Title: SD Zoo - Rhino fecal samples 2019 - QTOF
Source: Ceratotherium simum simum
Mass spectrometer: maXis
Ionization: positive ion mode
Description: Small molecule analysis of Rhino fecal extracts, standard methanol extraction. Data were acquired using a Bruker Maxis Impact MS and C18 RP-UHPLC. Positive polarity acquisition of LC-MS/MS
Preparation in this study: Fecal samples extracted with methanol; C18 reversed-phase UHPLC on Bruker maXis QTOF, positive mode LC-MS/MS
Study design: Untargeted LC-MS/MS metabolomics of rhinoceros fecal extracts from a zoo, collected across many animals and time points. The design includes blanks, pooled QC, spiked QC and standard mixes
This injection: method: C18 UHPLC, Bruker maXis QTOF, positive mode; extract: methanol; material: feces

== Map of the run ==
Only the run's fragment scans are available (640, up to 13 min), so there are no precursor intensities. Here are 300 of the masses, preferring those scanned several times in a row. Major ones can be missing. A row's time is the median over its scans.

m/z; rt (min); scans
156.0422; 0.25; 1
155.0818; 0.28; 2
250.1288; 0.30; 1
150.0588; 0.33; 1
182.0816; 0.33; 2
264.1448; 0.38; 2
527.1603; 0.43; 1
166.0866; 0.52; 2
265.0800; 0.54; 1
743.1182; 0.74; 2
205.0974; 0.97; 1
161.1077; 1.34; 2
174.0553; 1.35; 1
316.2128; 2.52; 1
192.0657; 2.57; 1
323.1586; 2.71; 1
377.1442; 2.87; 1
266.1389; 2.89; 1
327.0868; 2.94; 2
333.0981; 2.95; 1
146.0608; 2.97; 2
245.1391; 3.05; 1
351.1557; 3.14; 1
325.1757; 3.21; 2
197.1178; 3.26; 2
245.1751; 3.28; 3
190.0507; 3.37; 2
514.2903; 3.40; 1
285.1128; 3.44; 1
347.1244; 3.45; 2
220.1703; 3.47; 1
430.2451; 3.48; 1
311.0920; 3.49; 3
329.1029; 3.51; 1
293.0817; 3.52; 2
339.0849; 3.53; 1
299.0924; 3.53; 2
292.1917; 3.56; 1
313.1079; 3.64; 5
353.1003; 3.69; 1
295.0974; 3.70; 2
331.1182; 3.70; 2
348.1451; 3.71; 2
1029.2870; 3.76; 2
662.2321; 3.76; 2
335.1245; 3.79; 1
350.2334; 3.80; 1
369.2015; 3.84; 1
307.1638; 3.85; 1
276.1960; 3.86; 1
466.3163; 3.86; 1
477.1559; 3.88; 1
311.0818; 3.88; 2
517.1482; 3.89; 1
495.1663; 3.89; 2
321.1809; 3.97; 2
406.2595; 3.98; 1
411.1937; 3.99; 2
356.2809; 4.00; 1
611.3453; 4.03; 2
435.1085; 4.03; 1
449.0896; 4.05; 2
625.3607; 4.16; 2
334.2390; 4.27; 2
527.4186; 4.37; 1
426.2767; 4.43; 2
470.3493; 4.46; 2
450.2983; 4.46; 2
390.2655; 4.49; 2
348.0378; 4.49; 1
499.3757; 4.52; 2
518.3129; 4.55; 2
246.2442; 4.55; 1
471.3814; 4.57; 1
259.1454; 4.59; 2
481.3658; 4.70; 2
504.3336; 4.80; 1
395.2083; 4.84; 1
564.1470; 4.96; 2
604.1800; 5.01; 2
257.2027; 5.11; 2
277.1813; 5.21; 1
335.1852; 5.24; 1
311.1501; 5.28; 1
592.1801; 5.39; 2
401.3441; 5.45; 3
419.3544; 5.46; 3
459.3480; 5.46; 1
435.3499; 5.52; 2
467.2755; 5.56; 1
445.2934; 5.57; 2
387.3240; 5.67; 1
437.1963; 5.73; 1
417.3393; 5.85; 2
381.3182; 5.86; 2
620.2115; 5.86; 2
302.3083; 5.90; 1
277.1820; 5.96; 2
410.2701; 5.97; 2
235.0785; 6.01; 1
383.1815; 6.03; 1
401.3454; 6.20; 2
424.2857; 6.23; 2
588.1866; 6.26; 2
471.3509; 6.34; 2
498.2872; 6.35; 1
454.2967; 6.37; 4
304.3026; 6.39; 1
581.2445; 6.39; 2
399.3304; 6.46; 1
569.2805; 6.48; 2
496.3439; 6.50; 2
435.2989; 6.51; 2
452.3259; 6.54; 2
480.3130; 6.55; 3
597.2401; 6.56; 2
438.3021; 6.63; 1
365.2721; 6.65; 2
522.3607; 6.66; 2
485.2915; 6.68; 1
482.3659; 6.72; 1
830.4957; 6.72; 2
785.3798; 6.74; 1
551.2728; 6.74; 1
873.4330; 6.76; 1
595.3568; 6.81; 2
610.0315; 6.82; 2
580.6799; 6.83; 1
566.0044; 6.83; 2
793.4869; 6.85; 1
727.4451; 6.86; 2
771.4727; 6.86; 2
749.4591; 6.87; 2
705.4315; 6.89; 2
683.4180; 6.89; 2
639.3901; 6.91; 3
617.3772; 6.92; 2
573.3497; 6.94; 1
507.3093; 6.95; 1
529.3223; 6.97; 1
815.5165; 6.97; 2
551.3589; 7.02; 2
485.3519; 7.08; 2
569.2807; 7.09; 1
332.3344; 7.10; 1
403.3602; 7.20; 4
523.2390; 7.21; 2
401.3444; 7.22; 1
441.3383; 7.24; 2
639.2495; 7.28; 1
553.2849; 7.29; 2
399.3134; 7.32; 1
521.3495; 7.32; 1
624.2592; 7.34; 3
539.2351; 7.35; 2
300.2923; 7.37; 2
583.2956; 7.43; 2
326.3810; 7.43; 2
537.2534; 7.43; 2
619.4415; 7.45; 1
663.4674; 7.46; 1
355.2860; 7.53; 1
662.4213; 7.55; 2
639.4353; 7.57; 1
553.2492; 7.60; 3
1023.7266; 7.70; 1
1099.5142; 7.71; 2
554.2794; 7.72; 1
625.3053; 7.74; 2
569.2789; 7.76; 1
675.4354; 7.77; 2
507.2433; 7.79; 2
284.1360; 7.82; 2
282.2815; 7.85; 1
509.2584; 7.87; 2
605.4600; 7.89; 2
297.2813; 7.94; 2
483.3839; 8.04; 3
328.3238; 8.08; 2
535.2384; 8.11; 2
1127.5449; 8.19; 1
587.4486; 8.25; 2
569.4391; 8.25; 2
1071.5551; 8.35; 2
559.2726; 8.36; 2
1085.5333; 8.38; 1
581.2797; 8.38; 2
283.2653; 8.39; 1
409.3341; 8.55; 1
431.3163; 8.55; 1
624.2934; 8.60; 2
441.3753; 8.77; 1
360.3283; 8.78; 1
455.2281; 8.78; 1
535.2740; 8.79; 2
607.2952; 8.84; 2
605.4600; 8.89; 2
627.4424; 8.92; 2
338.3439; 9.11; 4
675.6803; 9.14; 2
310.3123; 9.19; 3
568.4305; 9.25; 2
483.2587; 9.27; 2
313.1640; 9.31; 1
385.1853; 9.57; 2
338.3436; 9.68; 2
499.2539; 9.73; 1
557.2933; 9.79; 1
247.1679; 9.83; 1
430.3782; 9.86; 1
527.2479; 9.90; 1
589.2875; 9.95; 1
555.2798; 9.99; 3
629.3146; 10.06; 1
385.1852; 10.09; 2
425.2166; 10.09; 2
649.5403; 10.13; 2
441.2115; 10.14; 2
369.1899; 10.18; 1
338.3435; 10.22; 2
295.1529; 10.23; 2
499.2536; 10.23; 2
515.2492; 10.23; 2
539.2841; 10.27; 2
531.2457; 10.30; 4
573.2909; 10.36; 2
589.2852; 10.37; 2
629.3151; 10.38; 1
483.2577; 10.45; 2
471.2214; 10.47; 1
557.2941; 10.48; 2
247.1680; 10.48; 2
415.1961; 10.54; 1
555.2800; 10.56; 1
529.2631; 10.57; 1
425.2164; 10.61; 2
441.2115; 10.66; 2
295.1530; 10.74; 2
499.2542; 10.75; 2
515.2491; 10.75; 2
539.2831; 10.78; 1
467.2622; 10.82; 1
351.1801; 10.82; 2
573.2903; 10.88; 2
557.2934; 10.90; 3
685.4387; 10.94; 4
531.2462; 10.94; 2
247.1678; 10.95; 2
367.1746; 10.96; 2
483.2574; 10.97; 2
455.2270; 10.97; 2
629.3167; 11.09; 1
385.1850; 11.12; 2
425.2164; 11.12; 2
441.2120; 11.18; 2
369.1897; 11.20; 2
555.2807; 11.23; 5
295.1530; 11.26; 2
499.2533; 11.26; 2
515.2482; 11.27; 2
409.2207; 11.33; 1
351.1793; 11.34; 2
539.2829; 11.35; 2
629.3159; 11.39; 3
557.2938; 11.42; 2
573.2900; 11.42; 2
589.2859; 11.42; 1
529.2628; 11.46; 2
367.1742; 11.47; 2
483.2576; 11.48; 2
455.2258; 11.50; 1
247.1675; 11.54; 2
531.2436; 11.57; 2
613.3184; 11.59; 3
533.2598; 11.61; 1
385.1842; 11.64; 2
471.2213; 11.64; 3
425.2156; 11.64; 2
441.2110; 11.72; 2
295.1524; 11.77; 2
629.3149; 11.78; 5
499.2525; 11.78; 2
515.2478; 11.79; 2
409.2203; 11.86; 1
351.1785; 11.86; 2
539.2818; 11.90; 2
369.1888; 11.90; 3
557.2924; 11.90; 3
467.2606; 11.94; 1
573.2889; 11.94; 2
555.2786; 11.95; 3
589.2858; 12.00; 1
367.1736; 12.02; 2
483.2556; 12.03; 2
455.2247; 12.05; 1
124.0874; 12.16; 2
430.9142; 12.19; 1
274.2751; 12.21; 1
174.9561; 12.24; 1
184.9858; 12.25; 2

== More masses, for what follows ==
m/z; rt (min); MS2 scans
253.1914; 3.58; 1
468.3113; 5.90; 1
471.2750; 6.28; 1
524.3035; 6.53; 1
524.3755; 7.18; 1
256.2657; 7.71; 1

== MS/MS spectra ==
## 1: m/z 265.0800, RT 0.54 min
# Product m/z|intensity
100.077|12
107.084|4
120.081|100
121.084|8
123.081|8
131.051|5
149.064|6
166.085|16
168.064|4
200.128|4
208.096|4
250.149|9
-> [M+Na]+ of C10H14N2O5, probably Thymidine, Cc1cn(C2CC(O)C(CO)O2)c(=O)[nH]c1=O. Class: Pyrimidine nucleosides. This ion alone may not settle the call.
Peaks: 168.064: C6H11NNaO3+; 166.085: C7H13NNaO2+; 131.051: C9H7O+; 123.081: C8H11O+; 120.081: C8H10N+; 100.077: C5H10NO+

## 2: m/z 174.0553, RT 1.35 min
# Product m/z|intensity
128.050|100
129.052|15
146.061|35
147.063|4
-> [M+H]+ of C10H7NO2; best candidate, uncertain: 2-quinolinecarboxylic acid, O=C(O)c1ccc2ccccc2n1.
Possible structures for C10H7NO2 [M+H]+ (probability): 2-quinolinecarboxylic acid, O=C(O)c1ccc2ccccc2n1: 0.64; other: 0.36
Peaks: 146.061: C9H8NO+; 128.050: C9H6N+

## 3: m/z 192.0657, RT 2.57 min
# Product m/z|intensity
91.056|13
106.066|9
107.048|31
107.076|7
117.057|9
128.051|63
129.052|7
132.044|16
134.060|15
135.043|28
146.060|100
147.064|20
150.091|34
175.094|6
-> [M+H]+ of C10H9NO3, probably (2-oxo-2,3-dihydro-1H-indol-3-yl)acetic acid, O=C(O)CC1C(O)=Nc2ccccc21.
Possible structures for C10H9NO3 [M+H]+ (probability): (2-oxo-2,3-dihydro-1H-indol-3-yl)acetic acid, O=C(O)CC1C(O)=Nc2ccccc21: 0.83; other: 0.17
Peaks: 146.060: C9H8NO+; 135.043: C8H7O2+; 134.060: C8H8NO+ from *C1C(O)=Nc2ccccc21; 132.044: C8H6NO+ from *C1C(O)=Nc2ccccc21; 128.051: C9H6N+; 107.048: C7H7O+; 106.066: C7H8N+; 91.056: C7H7+ benzyl/tropylium

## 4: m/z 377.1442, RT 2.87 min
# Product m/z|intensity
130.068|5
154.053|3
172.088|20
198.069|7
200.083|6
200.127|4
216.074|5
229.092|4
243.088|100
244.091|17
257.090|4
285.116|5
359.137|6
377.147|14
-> Riboflavin, Cc1cc2nc3c(=O)[nH]c(=O)nc-3n(CC(O)C(O)C(O)CO)c2cc1C; C17H20N4O6, [M+H]+. No standard was run. Class: Pteridines and derivatives.
Possible structures for C17H20N4O6 [M+H]+ (probability): Riboflavin, Cc1cc2nc3c(=O)[nH]c(=O)nc-3n(CC(O)C(O)C(O)CO)c2cc1C: 0.93; other: 0.07
Peaks: 377.147: C17H21N4O6+ precursor; 359.137: C17H19N4O5+; 257.090: C9H13N4O5+; 200.083: C11H10N3O+; 172.088: C10H10N3+

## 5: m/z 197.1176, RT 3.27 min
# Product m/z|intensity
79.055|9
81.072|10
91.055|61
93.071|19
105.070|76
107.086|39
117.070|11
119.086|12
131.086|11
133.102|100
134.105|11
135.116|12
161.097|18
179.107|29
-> Loliolide, C11H16O3, [M+H]+, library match (level 2). SMILES CC1(C)CC(O)CC2(C)OC(=O)C=C12. Belongs to Organoheterocyclic compounds > Benzofurans.
Peaks: 179.107: C11H15O2+; 161.097: C11H13O+; 135.116: C10H15+; 133.102: C10H13+; 131.086: C10H11+; 119.086: C9H11+; 117.070: C9H9+; 107.086: C8H11+; 105.070: C8H9+; 93.071: C7H9+; 91.055: C7H7+; 81.072: C6H9+; 79.055: C6H7+

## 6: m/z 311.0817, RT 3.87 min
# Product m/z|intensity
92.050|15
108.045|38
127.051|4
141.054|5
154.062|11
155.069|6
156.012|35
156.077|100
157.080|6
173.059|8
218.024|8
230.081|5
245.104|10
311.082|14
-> [M+H]+ of C12H14N4O4S, probably Sulfadimethoxine, COc1cc(NS(=O)(=O)c2ccc(N)cc2)nc(OC)n1.
Possible structures for C12H14N4O4S [M+H]+ (probability): Sulfadimethoxine, COc1cc(NS(=O)(=O)c2ccc(N)cc2)nc(OC)n1: 0.79; sulphamoprine, COc1cc(OC)nc(NS(=O)(=O)c2ccc(N)cc2)n1: 0.09; Sulfadoxine, COc1ncnc(NS(=O)(=O)c2ccc(N)cc2)c1OC: 0.05; other: 0.07
Peaks: 311.082: C12H15N4O4S+ precursor; 245.104: C12H13N4O2+; 218.024: C6H8N3O4S+ from *S(=O)(=O)Nc1cc(OC)nc(OC)n1; 156.077: C6H10N3O2+ from *Nc1cc(OC)nc(OC)n1; 156.012: C6H6NO2S+ from *S(=O)(=O)c1ccc(N)cc1; 154.062: C6H8N3O2+ from *Nc1cc(OC)nc(OC)n1; 108.045: C6H6NO+; 92.050: C6H6N+ from *c1ccc(N)cc1

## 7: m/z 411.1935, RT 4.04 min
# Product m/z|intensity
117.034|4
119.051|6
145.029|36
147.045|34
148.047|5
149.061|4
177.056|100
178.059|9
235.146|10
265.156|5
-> [M+H]+ of C23H26N2O5, probably COc1cc(C=CC(=O)NCCCCNC(=O)C=Cc2ccc(O)cc2)ccc1O.
Possible structures for C23H26N2O5 [M+H]+ (probability): COc1cc(C=CC(=O)NCCCCNC(=O)C=Cc2ccc(O)cc2)ccc1O: 0.72; Coumaroyl feruloylputrescine, COc1cc(C=CC(=O)N(CCCCN)C(=O)C=Cc2ccc(O)cc2)ccc1O: 0.04; other: 0.24
Peaks: 265.156: C14H21N2O3+; 235.146: C13H19N2O2+ from *NCCCCNC(=O)C=Cc1ccc(O)cc1; 177.056: C10H9O3+ feruloyl acylium; 147.045: C9H7O2+ coumaroyl acylium; 145.029: C9H5O2+; 119.051: C8H7O+ from *C=Cc1ccc(O)cc1; 117.034: C8H5O+

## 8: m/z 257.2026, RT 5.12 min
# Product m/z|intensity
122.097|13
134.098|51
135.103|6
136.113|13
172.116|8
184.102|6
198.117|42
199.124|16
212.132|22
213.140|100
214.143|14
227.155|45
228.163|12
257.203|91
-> [M+H]+ of C17H24N2; a weak lead is CCC1=C(C)C(=Cc2[nH]c(C)c(CC)c2C)N=C1C or something close to it.
Possible structures for C17H24N2 [M+H]+ (probability): CCC1=C(C)C(=Cc2[nH]c(C)c(CC)c2C)N=C1C: 0.31; CCC1=C(C)C(C)=NC1=Cc1[nH]c(C)c(CC)c1C: 0.14; CCC1=C(CC)C(=Cc2[nH]cc(CC)c2CC)N=C1: 0.06; CCC1=C(C)C(C)=NC1=Cc1[nH]c(C)c(C)c1CC: 0.04; other: 0.45
Peaks: 257.203: C17H25N2+ precursor; 227.155: C15H19N2+; 213.140: C14H17N2+; 199.124: C13H15N2+; 136.113: C9H14N+; 134.098: C9H12N+; 122.097: C8H12N+

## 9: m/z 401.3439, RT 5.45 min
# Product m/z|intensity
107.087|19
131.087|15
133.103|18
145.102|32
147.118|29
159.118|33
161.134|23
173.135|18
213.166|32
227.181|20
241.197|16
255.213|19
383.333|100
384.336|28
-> Level 2: 5beta-Cholestane-3alpha,7alpha,12alpha,26-tetrol | C27H48O4 | [M+H-2H2O]+ | CC(CO)CCCC(C)C1CCC2C3C(O)CC4CC(O)CCC4(C)C3CC(O)C12C. (Steroids and steroid derivatives).
Peaks: 383.333: C27H43O+; 255.213: C19H27+; 241.197: C18H25+; 227.181: C17H23+; 213.166: C16H21+; 173.135: C13H17+; 161.134: C12H17+; 159.118: C12H15+; 147.118: C11H15+; 145.102: C11H13+; 133.103: C10H13+; 131.087: C10H11+; 107.087: C8H11+

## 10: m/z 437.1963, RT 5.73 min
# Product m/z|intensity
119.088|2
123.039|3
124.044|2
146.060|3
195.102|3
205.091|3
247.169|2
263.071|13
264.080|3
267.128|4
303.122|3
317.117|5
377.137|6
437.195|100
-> [M+Na]+ of C24H30O6; best candidate, uncertain: Eplerenone, COC(=O)C1CC2=CC(=O)CCC2(C)C23OC2CC2(C)C(CCC24CCC(=O)O4)C13. Class: Steroids and steroid derivatives. This scan alone may not settle the call.
Possible structures for C24H30O6 [M+Na]+ (probability): Eplerenone, COC(=O)C1CC2=CC(=O)CCC2(C)C23OC2CC2(C)C(CCC24CCC(=O)O4)C13: 0.60; COC(=O)C1CC2=CC(=O)CCC2(C)C23OC2CC2(C)C(CCC24CC(=O)CO4)C13: 0.04; other: 0.36
Peaks: 437.195: C24H30NaO6+ precursor; 377.137: C21H22NaO5+; 263.071: C15H12NaO3+; 119.088: C9H11+

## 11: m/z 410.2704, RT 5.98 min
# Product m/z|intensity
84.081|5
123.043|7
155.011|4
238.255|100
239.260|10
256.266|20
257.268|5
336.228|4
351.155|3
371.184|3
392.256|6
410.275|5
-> [M+H]+ of LPE O-14:1, C19H40NO6P.
Peaks: 392.256: C19H39NO5P+; 256.266: C16H34NO+; 238.255: C16H32N+; 84.081: C5H10N+

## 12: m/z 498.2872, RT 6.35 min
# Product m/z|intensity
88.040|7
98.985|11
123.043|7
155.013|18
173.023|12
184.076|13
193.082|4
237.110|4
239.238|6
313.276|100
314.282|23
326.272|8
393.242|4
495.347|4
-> A weak lead: LPS 16:0, C22H44NO9P, [M+H]+.
Peaks: 393.242: C19H38O6P+; 326.272: C19H36NO3+; 313.276: C19H37O3+; 239.238: C16H31O+; 98.985: H4O4P+; 88.040: C3H6NO2+

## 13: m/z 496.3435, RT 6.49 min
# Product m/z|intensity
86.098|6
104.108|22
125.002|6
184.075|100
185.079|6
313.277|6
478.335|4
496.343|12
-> [M+H]+ of LPC 16:0, C24H50NO7P (rule-based lipid annotation).
Peaks: 496.343: C24H51NO7P+ precursor; 478.335: C24H49NO6P+; 313.277: C19H37O3+; 125.002: C2H6O4P+; 104.108: C5H14NO+; 86.098: C5H12N+

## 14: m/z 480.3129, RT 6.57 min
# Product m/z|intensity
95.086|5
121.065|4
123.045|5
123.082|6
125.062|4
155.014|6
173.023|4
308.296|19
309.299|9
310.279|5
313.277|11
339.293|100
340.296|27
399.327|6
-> Lipid: LPE 18:1 (C23H46NO7P, [M+H]+). The chain is known only by its carbons and double bonds.
Peaks: 339.293: C21H39O3+; 313.277: C19H37O3+; 310.279: C19H36NO2+; 308.296: C20H38NO+; 125.062: C7H9O2+; 123.082: C8H11O+; 121.065: C8H9O+; 95.086: C7H11+

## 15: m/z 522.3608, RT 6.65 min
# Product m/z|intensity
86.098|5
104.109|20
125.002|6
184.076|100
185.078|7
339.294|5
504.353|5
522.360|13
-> Fragments are those of a lysophosphatidylcholine. Mass fits LPC 18:1, C26H52NO7P, as [M+H]+.
Peaks: 522.360: C26H53NO7P+ precursor; 504.353: C26H51NO6P+; 125.002: C2H6O4P+; 104.109: C5H14NO+; 86.098: C5H12N+

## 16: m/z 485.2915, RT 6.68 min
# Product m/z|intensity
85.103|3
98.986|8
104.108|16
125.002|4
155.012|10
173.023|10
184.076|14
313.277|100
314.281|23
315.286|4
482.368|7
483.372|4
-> Probably LPG 16:0, C22H45O9P, as [M+H]+.
Peaks: 313.277: C19H37O3+; 155.012: C3H8O5P+; 125.002: C2H6O4P+; 98.986: H4O4P+

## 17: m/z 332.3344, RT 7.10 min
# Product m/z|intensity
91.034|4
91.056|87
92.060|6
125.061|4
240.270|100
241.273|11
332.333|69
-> [M]+ of C23H42N: Benzyl-dimethyl-tetradecylammonium, CCCCCCCCCCCCCC[N+](C)(C)Cc1ccccc1, or an isomer much like it. Class: Benzene and substituted derivatives.
Peaks: 332.333: C23H42N+ precursor; 240.270: C16H34N+; 91.056: C7H7+

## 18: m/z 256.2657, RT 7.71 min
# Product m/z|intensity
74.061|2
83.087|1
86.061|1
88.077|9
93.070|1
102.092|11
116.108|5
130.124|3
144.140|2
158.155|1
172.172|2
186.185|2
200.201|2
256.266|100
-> Tentative: Palmitamide (C16H33NO, [M+H]+), CCCCCCCCCCCCCCCC(N)=O, or a close isomer. Lipid shorthand: FA 16:0 amide. Chain isomers are possible. Class: Lipids and lipid-like molecules > Fatty Acyls.
Peaks: 256.266: C16H34NO+ precursor; 186.185: C11H24NO+; 172.172: C10H22NO+; 158.155: C9H20NO+; 144.140: C8H18NO+; 130.124: C7H16NO+; 116.108: C6H14NO+; 102.092: C5H12NO+; 88.077: C4H10NO+; 86.061: C4H8NO+; 83.087: C6H11+; 74.061: C3H8NO+

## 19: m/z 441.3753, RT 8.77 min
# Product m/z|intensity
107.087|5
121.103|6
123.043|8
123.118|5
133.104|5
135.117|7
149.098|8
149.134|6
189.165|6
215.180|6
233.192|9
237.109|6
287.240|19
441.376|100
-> Tentative: 11-oxo-alpha-amyrin (C30H48O2, [M+H]+), CC1CCC2(C)CCC3(C)C(=CC(=O)C4C5(C)CCC(O)C(C)(C)C5CCC43C)C2C1C, or a close isomer.
Peaks: 441.376: C30H49O2+ precursor; 287.240: C20H31O+; 233.192: C16H25O+; 215.180: C16H23+; 189.165: C14H21+; 149.134: C11H17+; 149.098: C10H13O+; 135.117: C10H15+; 123.118: C9H15+; 121.103: C9H13+; 107.087: C8H11+

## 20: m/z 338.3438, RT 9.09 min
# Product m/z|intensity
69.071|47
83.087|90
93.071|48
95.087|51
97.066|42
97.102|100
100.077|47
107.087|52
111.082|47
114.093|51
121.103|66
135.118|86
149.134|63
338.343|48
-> Lipid FA 22:1 amide (C22H43NO, [M+H]+), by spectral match. (fatty acid amide).
Peaks: 338.343: C22H44NO+ precursor; 149.134: C11H17+; 135.118: C10H15+; 121.103: C9H13+; 114.093: C6H12NO+; 111.082: C7H11O+; 107.087: C8H11+; 100.077: C5H10NO+; 97.102: C7H13+; 97.066: C6H9O+; 95.087: C7H11+; 93.071: C7H9+; 83.087: C6H11+; 69.071: C5H9+

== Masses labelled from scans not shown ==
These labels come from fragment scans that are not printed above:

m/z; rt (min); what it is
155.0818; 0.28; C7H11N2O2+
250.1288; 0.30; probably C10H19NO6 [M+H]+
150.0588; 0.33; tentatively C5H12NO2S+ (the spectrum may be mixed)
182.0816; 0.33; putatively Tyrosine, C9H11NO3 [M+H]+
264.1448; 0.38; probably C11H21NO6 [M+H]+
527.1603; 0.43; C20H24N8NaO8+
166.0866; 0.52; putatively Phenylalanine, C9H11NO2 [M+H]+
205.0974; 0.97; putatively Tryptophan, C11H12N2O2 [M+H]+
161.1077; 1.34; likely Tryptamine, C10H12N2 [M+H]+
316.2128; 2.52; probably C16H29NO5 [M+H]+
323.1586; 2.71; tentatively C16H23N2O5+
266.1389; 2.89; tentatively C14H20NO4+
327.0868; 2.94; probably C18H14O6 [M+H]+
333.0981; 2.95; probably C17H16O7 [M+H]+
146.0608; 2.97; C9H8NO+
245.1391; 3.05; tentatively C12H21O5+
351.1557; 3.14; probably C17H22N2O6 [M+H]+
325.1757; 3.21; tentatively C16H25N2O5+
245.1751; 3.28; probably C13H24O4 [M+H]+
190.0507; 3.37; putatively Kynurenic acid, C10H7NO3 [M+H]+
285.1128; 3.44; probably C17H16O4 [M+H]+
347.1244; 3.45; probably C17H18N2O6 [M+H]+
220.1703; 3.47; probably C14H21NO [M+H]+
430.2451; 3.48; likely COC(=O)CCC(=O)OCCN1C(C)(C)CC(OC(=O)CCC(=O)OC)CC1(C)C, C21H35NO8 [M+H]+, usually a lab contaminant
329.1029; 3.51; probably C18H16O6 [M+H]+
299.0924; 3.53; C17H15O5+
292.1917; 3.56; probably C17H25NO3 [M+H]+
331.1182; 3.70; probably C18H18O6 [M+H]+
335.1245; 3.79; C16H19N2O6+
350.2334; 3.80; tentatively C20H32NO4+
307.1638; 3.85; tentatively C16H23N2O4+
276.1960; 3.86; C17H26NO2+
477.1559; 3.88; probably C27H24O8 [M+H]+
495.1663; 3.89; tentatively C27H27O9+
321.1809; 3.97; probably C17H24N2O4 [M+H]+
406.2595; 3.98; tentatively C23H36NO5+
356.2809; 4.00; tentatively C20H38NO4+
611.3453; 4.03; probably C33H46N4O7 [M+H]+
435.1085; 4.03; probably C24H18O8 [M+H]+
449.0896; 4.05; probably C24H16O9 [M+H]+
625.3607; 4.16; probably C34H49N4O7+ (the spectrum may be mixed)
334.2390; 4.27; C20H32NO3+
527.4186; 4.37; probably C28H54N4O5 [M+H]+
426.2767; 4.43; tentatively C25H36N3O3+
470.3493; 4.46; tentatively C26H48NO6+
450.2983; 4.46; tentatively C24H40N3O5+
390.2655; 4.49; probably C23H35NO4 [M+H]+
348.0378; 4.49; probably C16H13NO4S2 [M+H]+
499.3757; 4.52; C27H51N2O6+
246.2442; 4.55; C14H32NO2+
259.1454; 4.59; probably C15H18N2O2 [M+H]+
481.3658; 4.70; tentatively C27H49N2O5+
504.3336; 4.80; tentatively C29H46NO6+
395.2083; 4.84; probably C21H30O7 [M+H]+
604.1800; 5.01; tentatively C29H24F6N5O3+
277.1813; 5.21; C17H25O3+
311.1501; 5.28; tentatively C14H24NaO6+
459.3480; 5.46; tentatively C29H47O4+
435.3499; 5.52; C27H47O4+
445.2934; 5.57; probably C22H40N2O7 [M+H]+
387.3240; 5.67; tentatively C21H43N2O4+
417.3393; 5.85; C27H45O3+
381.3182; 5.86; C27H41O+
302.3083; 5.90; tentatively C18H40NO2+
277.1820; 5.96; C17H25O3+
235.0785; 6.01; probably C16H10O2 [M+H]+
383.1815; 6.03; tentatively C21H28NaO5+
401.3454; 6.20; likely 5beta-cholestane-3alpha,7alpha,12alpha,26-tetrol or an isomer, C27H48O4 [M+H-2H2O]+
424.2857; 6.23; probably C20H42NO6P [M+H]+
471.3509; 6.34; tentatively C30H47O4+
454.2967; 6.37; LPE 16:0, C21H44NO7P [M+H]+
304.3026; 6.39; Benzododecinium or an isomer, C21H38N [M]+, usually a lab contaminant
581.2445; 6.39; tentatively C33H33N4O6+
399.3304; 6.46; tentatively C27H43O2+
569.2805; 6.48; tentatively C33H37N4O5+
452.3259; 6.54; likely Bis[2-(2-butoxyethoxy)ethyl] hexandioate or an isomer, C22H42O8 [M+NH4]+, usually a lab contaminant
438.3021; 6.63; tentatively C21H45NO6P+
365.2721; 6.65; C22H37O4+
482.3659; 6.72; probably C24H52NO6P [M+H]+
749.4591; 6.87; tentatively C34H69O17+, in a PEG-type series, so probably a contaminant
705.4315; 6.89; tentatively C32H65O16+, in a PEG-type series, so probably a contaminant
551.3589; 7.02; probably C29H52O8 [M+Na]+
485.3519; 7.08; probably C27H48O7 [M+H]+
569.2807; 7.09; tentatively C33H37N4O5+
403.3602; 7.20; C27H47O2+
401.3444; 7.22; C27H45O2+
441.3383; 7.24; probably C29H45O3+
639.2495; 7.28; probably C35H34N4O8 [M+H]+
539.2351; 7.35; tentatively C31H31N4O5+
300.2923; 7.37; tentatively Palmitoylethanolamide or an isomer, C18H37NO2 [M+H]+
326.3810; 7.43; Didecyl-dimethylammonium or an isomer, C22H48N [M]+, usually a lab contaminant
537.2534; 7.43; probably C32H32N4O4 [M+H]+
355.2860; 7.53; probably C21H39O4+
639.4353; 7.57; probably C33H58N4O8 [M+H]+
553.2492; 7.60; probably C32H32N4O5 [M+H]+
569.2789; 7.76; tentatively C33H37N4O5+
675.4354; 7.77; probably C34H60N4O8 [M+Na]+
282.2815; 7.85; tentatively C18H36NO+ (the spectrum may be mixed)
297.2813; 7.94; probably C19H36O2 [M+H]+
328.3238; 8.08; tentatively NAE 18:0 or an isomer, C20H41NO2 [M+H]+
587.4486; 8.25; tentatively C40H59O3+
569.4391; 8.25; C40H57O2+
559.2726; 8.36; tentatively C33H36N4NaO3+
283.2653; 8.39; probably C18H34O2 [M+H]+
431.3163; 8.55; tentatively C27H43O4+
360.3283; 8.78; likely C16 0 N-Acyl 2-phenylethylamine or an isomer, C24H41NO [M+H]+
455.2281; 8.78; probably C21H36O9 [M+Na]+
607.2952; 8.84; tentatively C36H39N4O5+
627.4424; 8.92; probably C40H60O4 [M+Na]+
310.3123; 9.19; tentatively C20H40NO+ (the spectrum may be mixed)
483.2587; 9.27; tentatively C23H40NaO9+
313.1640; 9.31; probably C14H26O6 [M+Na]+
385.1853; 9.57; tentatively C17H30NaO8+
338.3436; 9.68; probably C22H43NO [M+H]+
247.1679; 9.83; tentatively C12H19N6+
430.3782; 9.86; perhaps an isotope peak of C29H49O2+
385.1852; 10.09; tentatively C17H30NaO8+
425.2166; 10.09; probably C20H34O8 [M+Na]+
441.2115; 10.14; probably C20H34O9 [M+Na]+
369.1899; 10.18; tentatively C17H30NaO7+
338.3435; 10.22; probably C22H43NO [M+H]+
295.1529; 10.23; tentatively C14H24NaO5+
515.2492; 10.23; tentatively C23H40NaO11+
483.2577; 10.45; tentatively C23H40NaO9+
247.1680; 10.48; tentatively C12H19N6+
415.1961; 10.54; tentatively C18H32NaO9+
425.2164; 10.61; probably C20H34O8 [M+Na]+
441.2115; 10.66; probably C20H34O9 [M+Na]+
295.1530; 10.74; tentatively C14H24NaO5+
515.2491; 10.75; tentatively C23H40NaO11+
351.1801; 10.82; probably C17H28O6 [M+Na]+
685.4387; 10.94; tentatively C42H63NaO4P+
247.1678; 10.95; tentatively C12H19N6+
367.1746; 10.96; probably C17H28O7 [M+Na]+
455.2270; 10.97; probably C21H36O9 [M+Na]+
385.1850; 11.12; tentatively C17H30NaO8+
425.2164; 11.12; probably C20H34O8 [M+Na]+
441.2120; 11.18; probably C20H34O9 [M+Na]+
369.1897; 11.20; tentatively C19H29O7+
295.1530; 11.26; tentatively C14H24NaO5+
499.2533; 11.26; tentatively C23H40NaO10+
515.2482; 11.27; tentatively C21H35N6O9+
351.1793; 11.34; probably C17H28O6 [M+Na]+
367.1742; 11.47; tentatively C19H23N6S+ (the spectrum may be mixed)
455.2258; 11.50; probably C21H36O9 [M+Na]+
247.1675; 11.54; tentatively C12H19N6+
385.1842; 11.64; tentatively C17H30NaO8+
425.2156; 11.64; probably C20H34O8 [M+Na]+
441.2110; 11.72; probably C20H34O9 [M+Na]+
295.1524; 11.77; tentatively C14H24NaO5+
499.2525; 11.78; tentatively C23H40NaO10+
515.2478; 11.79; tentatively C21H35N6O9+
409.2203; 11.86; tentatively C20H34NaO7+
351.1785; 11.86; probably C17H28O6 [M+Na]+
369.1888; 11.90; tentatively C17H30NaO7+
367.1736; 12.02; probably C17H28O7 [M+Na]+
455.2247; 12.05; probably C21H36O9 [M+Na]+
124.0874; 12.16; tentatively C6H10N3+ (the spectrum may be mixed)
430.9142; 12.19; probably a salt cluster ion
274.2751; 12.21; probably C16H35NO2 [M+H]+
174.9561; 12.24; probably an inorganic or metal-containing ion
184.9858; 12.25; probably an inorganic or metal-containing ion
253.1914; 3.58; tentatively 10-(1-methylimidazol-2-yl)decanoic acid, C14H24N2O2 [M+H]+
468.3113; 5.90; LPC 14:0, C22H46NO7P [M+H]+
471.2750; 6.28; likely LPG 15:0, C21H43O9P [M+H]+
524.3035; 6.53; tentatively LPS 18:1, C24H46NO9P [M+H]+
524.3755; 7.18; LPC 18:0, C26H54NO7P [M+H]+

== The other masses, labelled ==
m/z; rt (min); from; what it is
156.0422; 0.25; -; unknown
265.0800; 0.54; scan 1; likely Thymidine, C10H14N2O5 [M+Na]+
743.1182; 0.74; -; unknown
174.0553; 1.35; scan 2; tentatively 2-quinolinecarboxylic acid, C10H7NO2 [M+H]+
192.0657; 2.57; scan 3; likely (2-oxo-2,3-dihydro-1H-indol-3-yl)acetic acid, C10H9NO3 [M+H]+
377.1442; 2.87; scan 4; Riboflavin, C17H20N4O6 [M+H]+
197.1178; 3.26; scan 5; putatively Loliolide, C11H16O3 [M+H]+
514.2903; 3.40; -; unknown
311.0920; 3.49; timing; probably [M+H-H2O]+ of the molecule that gives 329.1029 (C18H16O6)
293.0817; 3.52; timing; probably [M+H-2H2O]+ of the molecule that gives 329.1029 (C18H16O6)
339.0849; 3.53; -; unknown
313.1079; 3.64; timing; probably [M+H-H2O]+ of the molecule that gives 331.1182 (C18H18O6)
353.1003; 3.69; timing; probably [M+Na]+ of the molecule that gives 331.1182 (C18H18O6)
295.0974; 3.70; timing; probably [M+H-2H2O]+ of the molecule that gives 331.1182 (C18H18O6)
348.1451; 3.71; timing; probably [M+NH4]+ of the molecule that gives 331.1182 (C18H18O6)
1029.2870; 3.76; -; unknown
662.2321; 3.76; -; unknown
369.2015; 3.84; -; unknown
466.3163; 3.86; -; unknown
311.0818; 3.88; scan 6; likely Sulfadimethoxine, C12H14N4O4S [M+H]+, often an added standard
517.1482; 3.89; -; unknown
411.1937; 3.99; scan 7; likely COc1cc(C=CC(=O)NCCCCNC(=O)C=Cc2ccc(O)cc2)ccc1O, C23H26N2O5 [M+H]+
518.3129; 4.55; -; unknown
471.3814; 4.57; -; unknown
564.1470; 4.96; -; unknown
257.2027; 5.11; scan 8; tentatively CCC1=C(C)C(=Cc2[nH]c(C)c(CC)c2C)N=C1C or an isomer, C17H24N2 [M+H]+
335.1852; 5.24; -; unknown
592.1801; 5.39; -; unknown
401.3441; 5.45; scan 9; putatively 5beta-Cholestane-3alpha,7alpha,12alpha,26-tetrol, C27H48O4 [M+H-2H2O]+
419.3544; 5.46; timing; probably [M+H-H2O]+ of the molecule that gives 401.3441 (C27H48O4)
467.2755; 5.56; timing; probably [M+Na]+ of the molecule that gives 445.2934 (C22H40N2O7)
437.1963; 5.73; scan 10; tentatively Eplerenone, C24H30O6 [M+Na]+
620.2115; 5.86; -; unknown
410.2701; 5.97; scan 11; LPE O-14:1, C19H40NO6P [M+H]+
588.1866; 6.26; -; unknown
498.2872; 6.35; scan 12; tentatively LPS 16:0, C22H44NO9P [M+H]+
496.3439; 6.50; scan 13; LPC 16:0, C24H50NO7P [M+H]+
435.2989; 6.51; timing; probably [M+H]+ of the molecule that gives 452.3259 (likely Bis[2-(2-butoxyethoxy)ethyl] hexandioate or an isomer), usually a lab contaminant
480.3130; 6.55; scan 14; LPE 18:1, C23H46NO7P [M+H]+
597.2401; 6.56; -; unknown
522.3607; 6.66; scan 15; LPC 18:1, C26H52NO7P [M+H]+
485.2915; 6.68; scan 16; likely LPG 16:0, C22H45O9P [M+H]+
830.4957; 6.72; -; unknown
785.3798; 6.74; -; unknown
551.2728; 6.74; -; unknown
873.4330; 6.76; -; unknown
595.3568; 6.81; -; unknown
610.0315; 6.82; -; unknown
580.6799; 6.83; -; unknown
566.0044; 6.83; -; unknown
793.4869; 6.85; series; likely a PEG-type polymer or detergent, one of a series 44.026 Da apart in neutral mass
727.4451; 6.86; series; likely a PEG-type polymer or detergent, one of a series 44.026 Da apart in neutral mass
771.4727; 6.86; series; likely a PEG-type polymer or detergent, one of a series 44.026 Da apart in neutral mass
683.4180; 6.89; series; likely a PEG-type polymer or detergent, one of a series 44.026 Da apart in neutral mass
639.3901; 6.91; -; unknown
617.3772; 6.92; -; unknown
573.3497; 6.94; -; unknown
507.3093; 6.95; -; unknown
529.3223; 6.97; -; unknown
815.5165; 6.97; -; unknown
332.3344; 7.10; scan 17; Benzyl-dimethyl-tetradecylammonium or an isomer, C23H42N [M]+, usually a lab contaminant
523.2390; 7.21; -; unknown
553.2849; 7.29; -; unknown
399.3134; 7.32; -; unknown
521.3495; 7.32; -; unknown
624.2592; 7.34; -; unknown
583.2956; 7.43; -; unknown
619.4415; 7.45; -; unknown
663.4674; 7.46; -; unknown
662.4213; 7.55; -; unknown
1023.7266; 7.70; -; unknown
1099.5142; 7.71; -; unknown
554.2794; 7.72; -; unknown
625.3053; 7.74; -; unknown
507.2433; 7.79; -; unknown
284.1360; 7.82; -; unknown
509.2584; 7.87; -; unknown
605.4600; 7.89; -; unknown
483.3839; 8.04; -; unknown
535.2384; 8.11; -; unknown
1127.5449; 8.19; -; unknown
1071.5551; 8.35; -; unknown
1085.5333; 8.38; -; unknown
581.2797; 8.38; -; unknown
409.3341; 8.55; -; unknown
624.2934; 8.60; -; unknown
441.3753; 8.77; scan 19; tentatively 11-oxo-alpha-amyrin or an isomer, C30H48O2 [M+H]+
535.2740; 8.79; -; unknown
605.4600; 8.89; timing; probably [M+H]+ of the molecule that gives 627.4424 (C40H60O4)
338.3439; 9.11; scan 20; putatively FA 22:1 amide, C22H43NO [M+H]+, usually a lab contaminant
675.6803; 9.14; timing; probably [2M+H]+ of the molecule that gives 338.3439 (putatively FA 22:1 amide), usually a lab contaminant
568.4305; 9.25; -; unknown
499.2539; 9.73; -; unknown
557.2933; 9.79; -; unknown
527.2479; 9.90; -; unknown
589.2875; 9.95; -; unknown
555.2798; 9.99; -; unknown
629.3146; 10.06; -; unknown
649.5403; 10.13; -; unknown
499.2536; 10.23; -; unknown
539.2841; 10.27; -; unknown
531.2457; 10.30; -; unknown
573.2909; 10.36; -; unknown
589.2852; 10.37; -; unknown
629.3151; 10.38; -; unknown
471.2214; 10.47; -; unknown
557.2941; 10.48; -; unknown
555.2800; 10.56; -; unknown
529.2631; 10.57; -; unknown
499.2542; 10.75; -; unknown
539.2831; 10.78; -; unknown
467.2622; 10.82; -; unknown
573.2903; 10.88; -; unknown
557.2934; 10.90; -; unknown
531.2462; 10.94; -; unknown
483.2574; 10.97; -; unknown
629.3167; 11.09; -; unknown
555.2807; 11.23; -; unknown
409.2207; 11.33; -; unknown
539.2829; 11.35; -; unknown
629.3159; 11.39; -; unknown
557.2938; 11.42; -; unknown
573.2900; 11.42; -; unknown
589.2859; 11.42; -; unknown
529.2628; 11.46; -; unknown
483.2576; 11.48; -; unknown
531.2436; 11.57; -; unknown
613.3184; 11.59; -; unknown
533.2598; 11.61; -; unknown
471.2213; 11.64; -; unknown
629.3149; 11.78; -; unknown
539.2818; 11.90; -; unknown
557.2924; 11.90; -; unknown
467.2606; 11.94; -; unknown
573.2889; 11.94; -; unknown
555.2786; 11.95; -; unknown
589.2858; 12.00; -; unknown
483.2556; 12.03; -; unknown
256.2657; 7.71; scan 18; tentatively Palmitamide or an isomer, C16H33NO [M+H]+, usually a lab contaminant

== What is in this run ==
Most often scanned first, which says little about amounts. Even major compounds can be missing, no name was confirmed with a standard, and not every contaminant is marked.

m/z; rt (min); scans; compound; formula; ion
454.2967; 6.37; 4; LPE 16:0; C21H44NO7P; [M+H]+
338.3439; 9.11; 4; putatively FA 22:1 amide, usually a lab contaminant; C22H43NO; [M+H]+
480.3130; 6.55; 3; LPE 18:1; C23H46NO7P; [M+H]+
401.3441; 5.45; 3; putatively 5beta-Cholestane-3alpha,7alpha,12alpha,26-tetrol; C27H48O4; [M+H-2H2O]+
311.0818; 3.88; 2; likely Sulfadimethoxine, often an added standard; C12H14N4O4S; [M+H]+
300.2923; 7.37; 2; tentatively Palmitoylethanolamide or an isomer; C18H37NO2; [M+H]+
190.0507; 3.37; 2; putatively Kynurenic acid; C10H7NO3; [M+H]+
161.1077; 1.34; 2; likely Tryptamine; C10H12N2; [M+H]+
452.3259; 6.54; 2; likely Bis[2-(2-butoxyethoxy)ethyl] hexandioate or an isomer, usually a lab contaminant; C22H42O8; [M+NH4]+
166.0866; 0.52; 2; putatively Phenylalanine; C9H11NO2; [M+H]+
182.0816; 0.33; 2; putatively Tyrosine; C9H11NO3; [M+H]+
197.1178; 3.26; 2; putatively Loliolide; C11H16O3; [M+H]+
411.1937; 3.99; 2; likely COc1cc(C=CC(=O)NCCCCNC(=O)C=Cc2ccc(O)cc2)ccc1O; C23H26N2O5; [M+H]+
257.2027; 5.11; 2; tentatively CCC1=C(C)C(=Cc2[nH]c(C)c(CC)c2C)N=C1C or an isomer; C17H24N2; [M+H]+
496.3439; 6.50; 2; LPC 16:0; C24H50NO7P; [M+H]+
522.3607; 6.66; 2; LPC 18:1; C26H52NO7P; [M+H]+
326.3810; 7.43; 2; Didecyl-dimethylammonium or an isomer, usually a lab contaminant; C22H48N; [M]+
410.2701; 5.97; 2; LPE O-14:1; C19H40NO6P; [M+H]+
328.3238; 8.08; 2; tentatively NAE 18:0 or an isomer; C20H41NO2; [M+H]+
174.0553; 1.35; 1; tentatively 2-quinolinecarboxylic acid; C10H7NO2; [M+H]+
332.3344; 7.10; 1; Benzyl-dimethyl-tetradecylammonium or an isomer, usually a lab contaminant; C23H42N; [M]+
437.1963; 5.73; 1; tentatively Eplerenone; C24H30O6; [M+Na]+
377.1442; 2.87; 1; Riboflavin; C17H20N4O6; [M+H]+
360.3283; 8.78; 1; likely C16 0 N-Acyl 2-phenylethylamine or an isomer; C24H41NO; [M+H]+
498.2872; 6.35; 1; tentatively LPS 16:0; C22H44NO9P; [M+H]+
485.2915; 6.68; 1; likely LPG 16:0; C22H45O9P; [M+H]+
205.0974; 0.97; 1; putatively Tryptophan; C11H12N2O2; [M+H]+
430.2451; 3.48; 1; likely COC(=O)CCC(=O)OCCN1C(C)(C)CC(OC(=O)CCC(=O)OC)CC1(C)C, usually a lab contaminant; C21H35NO8; [M+H]+
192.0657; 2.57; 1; likely (2-oxo-2,3-dihydro-1H-indol-3-yl)acetic acid; C10H9NO3; [M+H]+
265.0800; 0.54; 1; likely Thymidine; C10H14N2O5; [M+Na]+
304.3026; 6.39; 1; Benzododecinium or an isomer, usually a lab contaminant; C21H38N; [M]+
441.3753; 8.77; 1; tentatively 11-oxo-alpha-amyrin or an isomer; C30H48O2; [M+H]+
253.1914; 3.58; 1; tentatively 10-(1-methylimidazol-2-yl)decanoic acid; C14H24N2O2; [M+H]+
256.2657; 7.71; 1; tentatively Palmitamide or an isomer, usually a lab contaminant; C16H33NO; [M+H]+
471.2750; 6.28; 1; likely LPG 15:0; C21H43O9P; [M+H]+
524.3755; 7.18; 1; LPC 18:0; C26H54NO7P; [M+H]+
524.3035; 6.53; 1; tentatively LPS 18:1; C24H46NO9P; [M+H]+
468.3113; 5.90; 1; LPC 14:0; C22H46NO7P; [M+H]+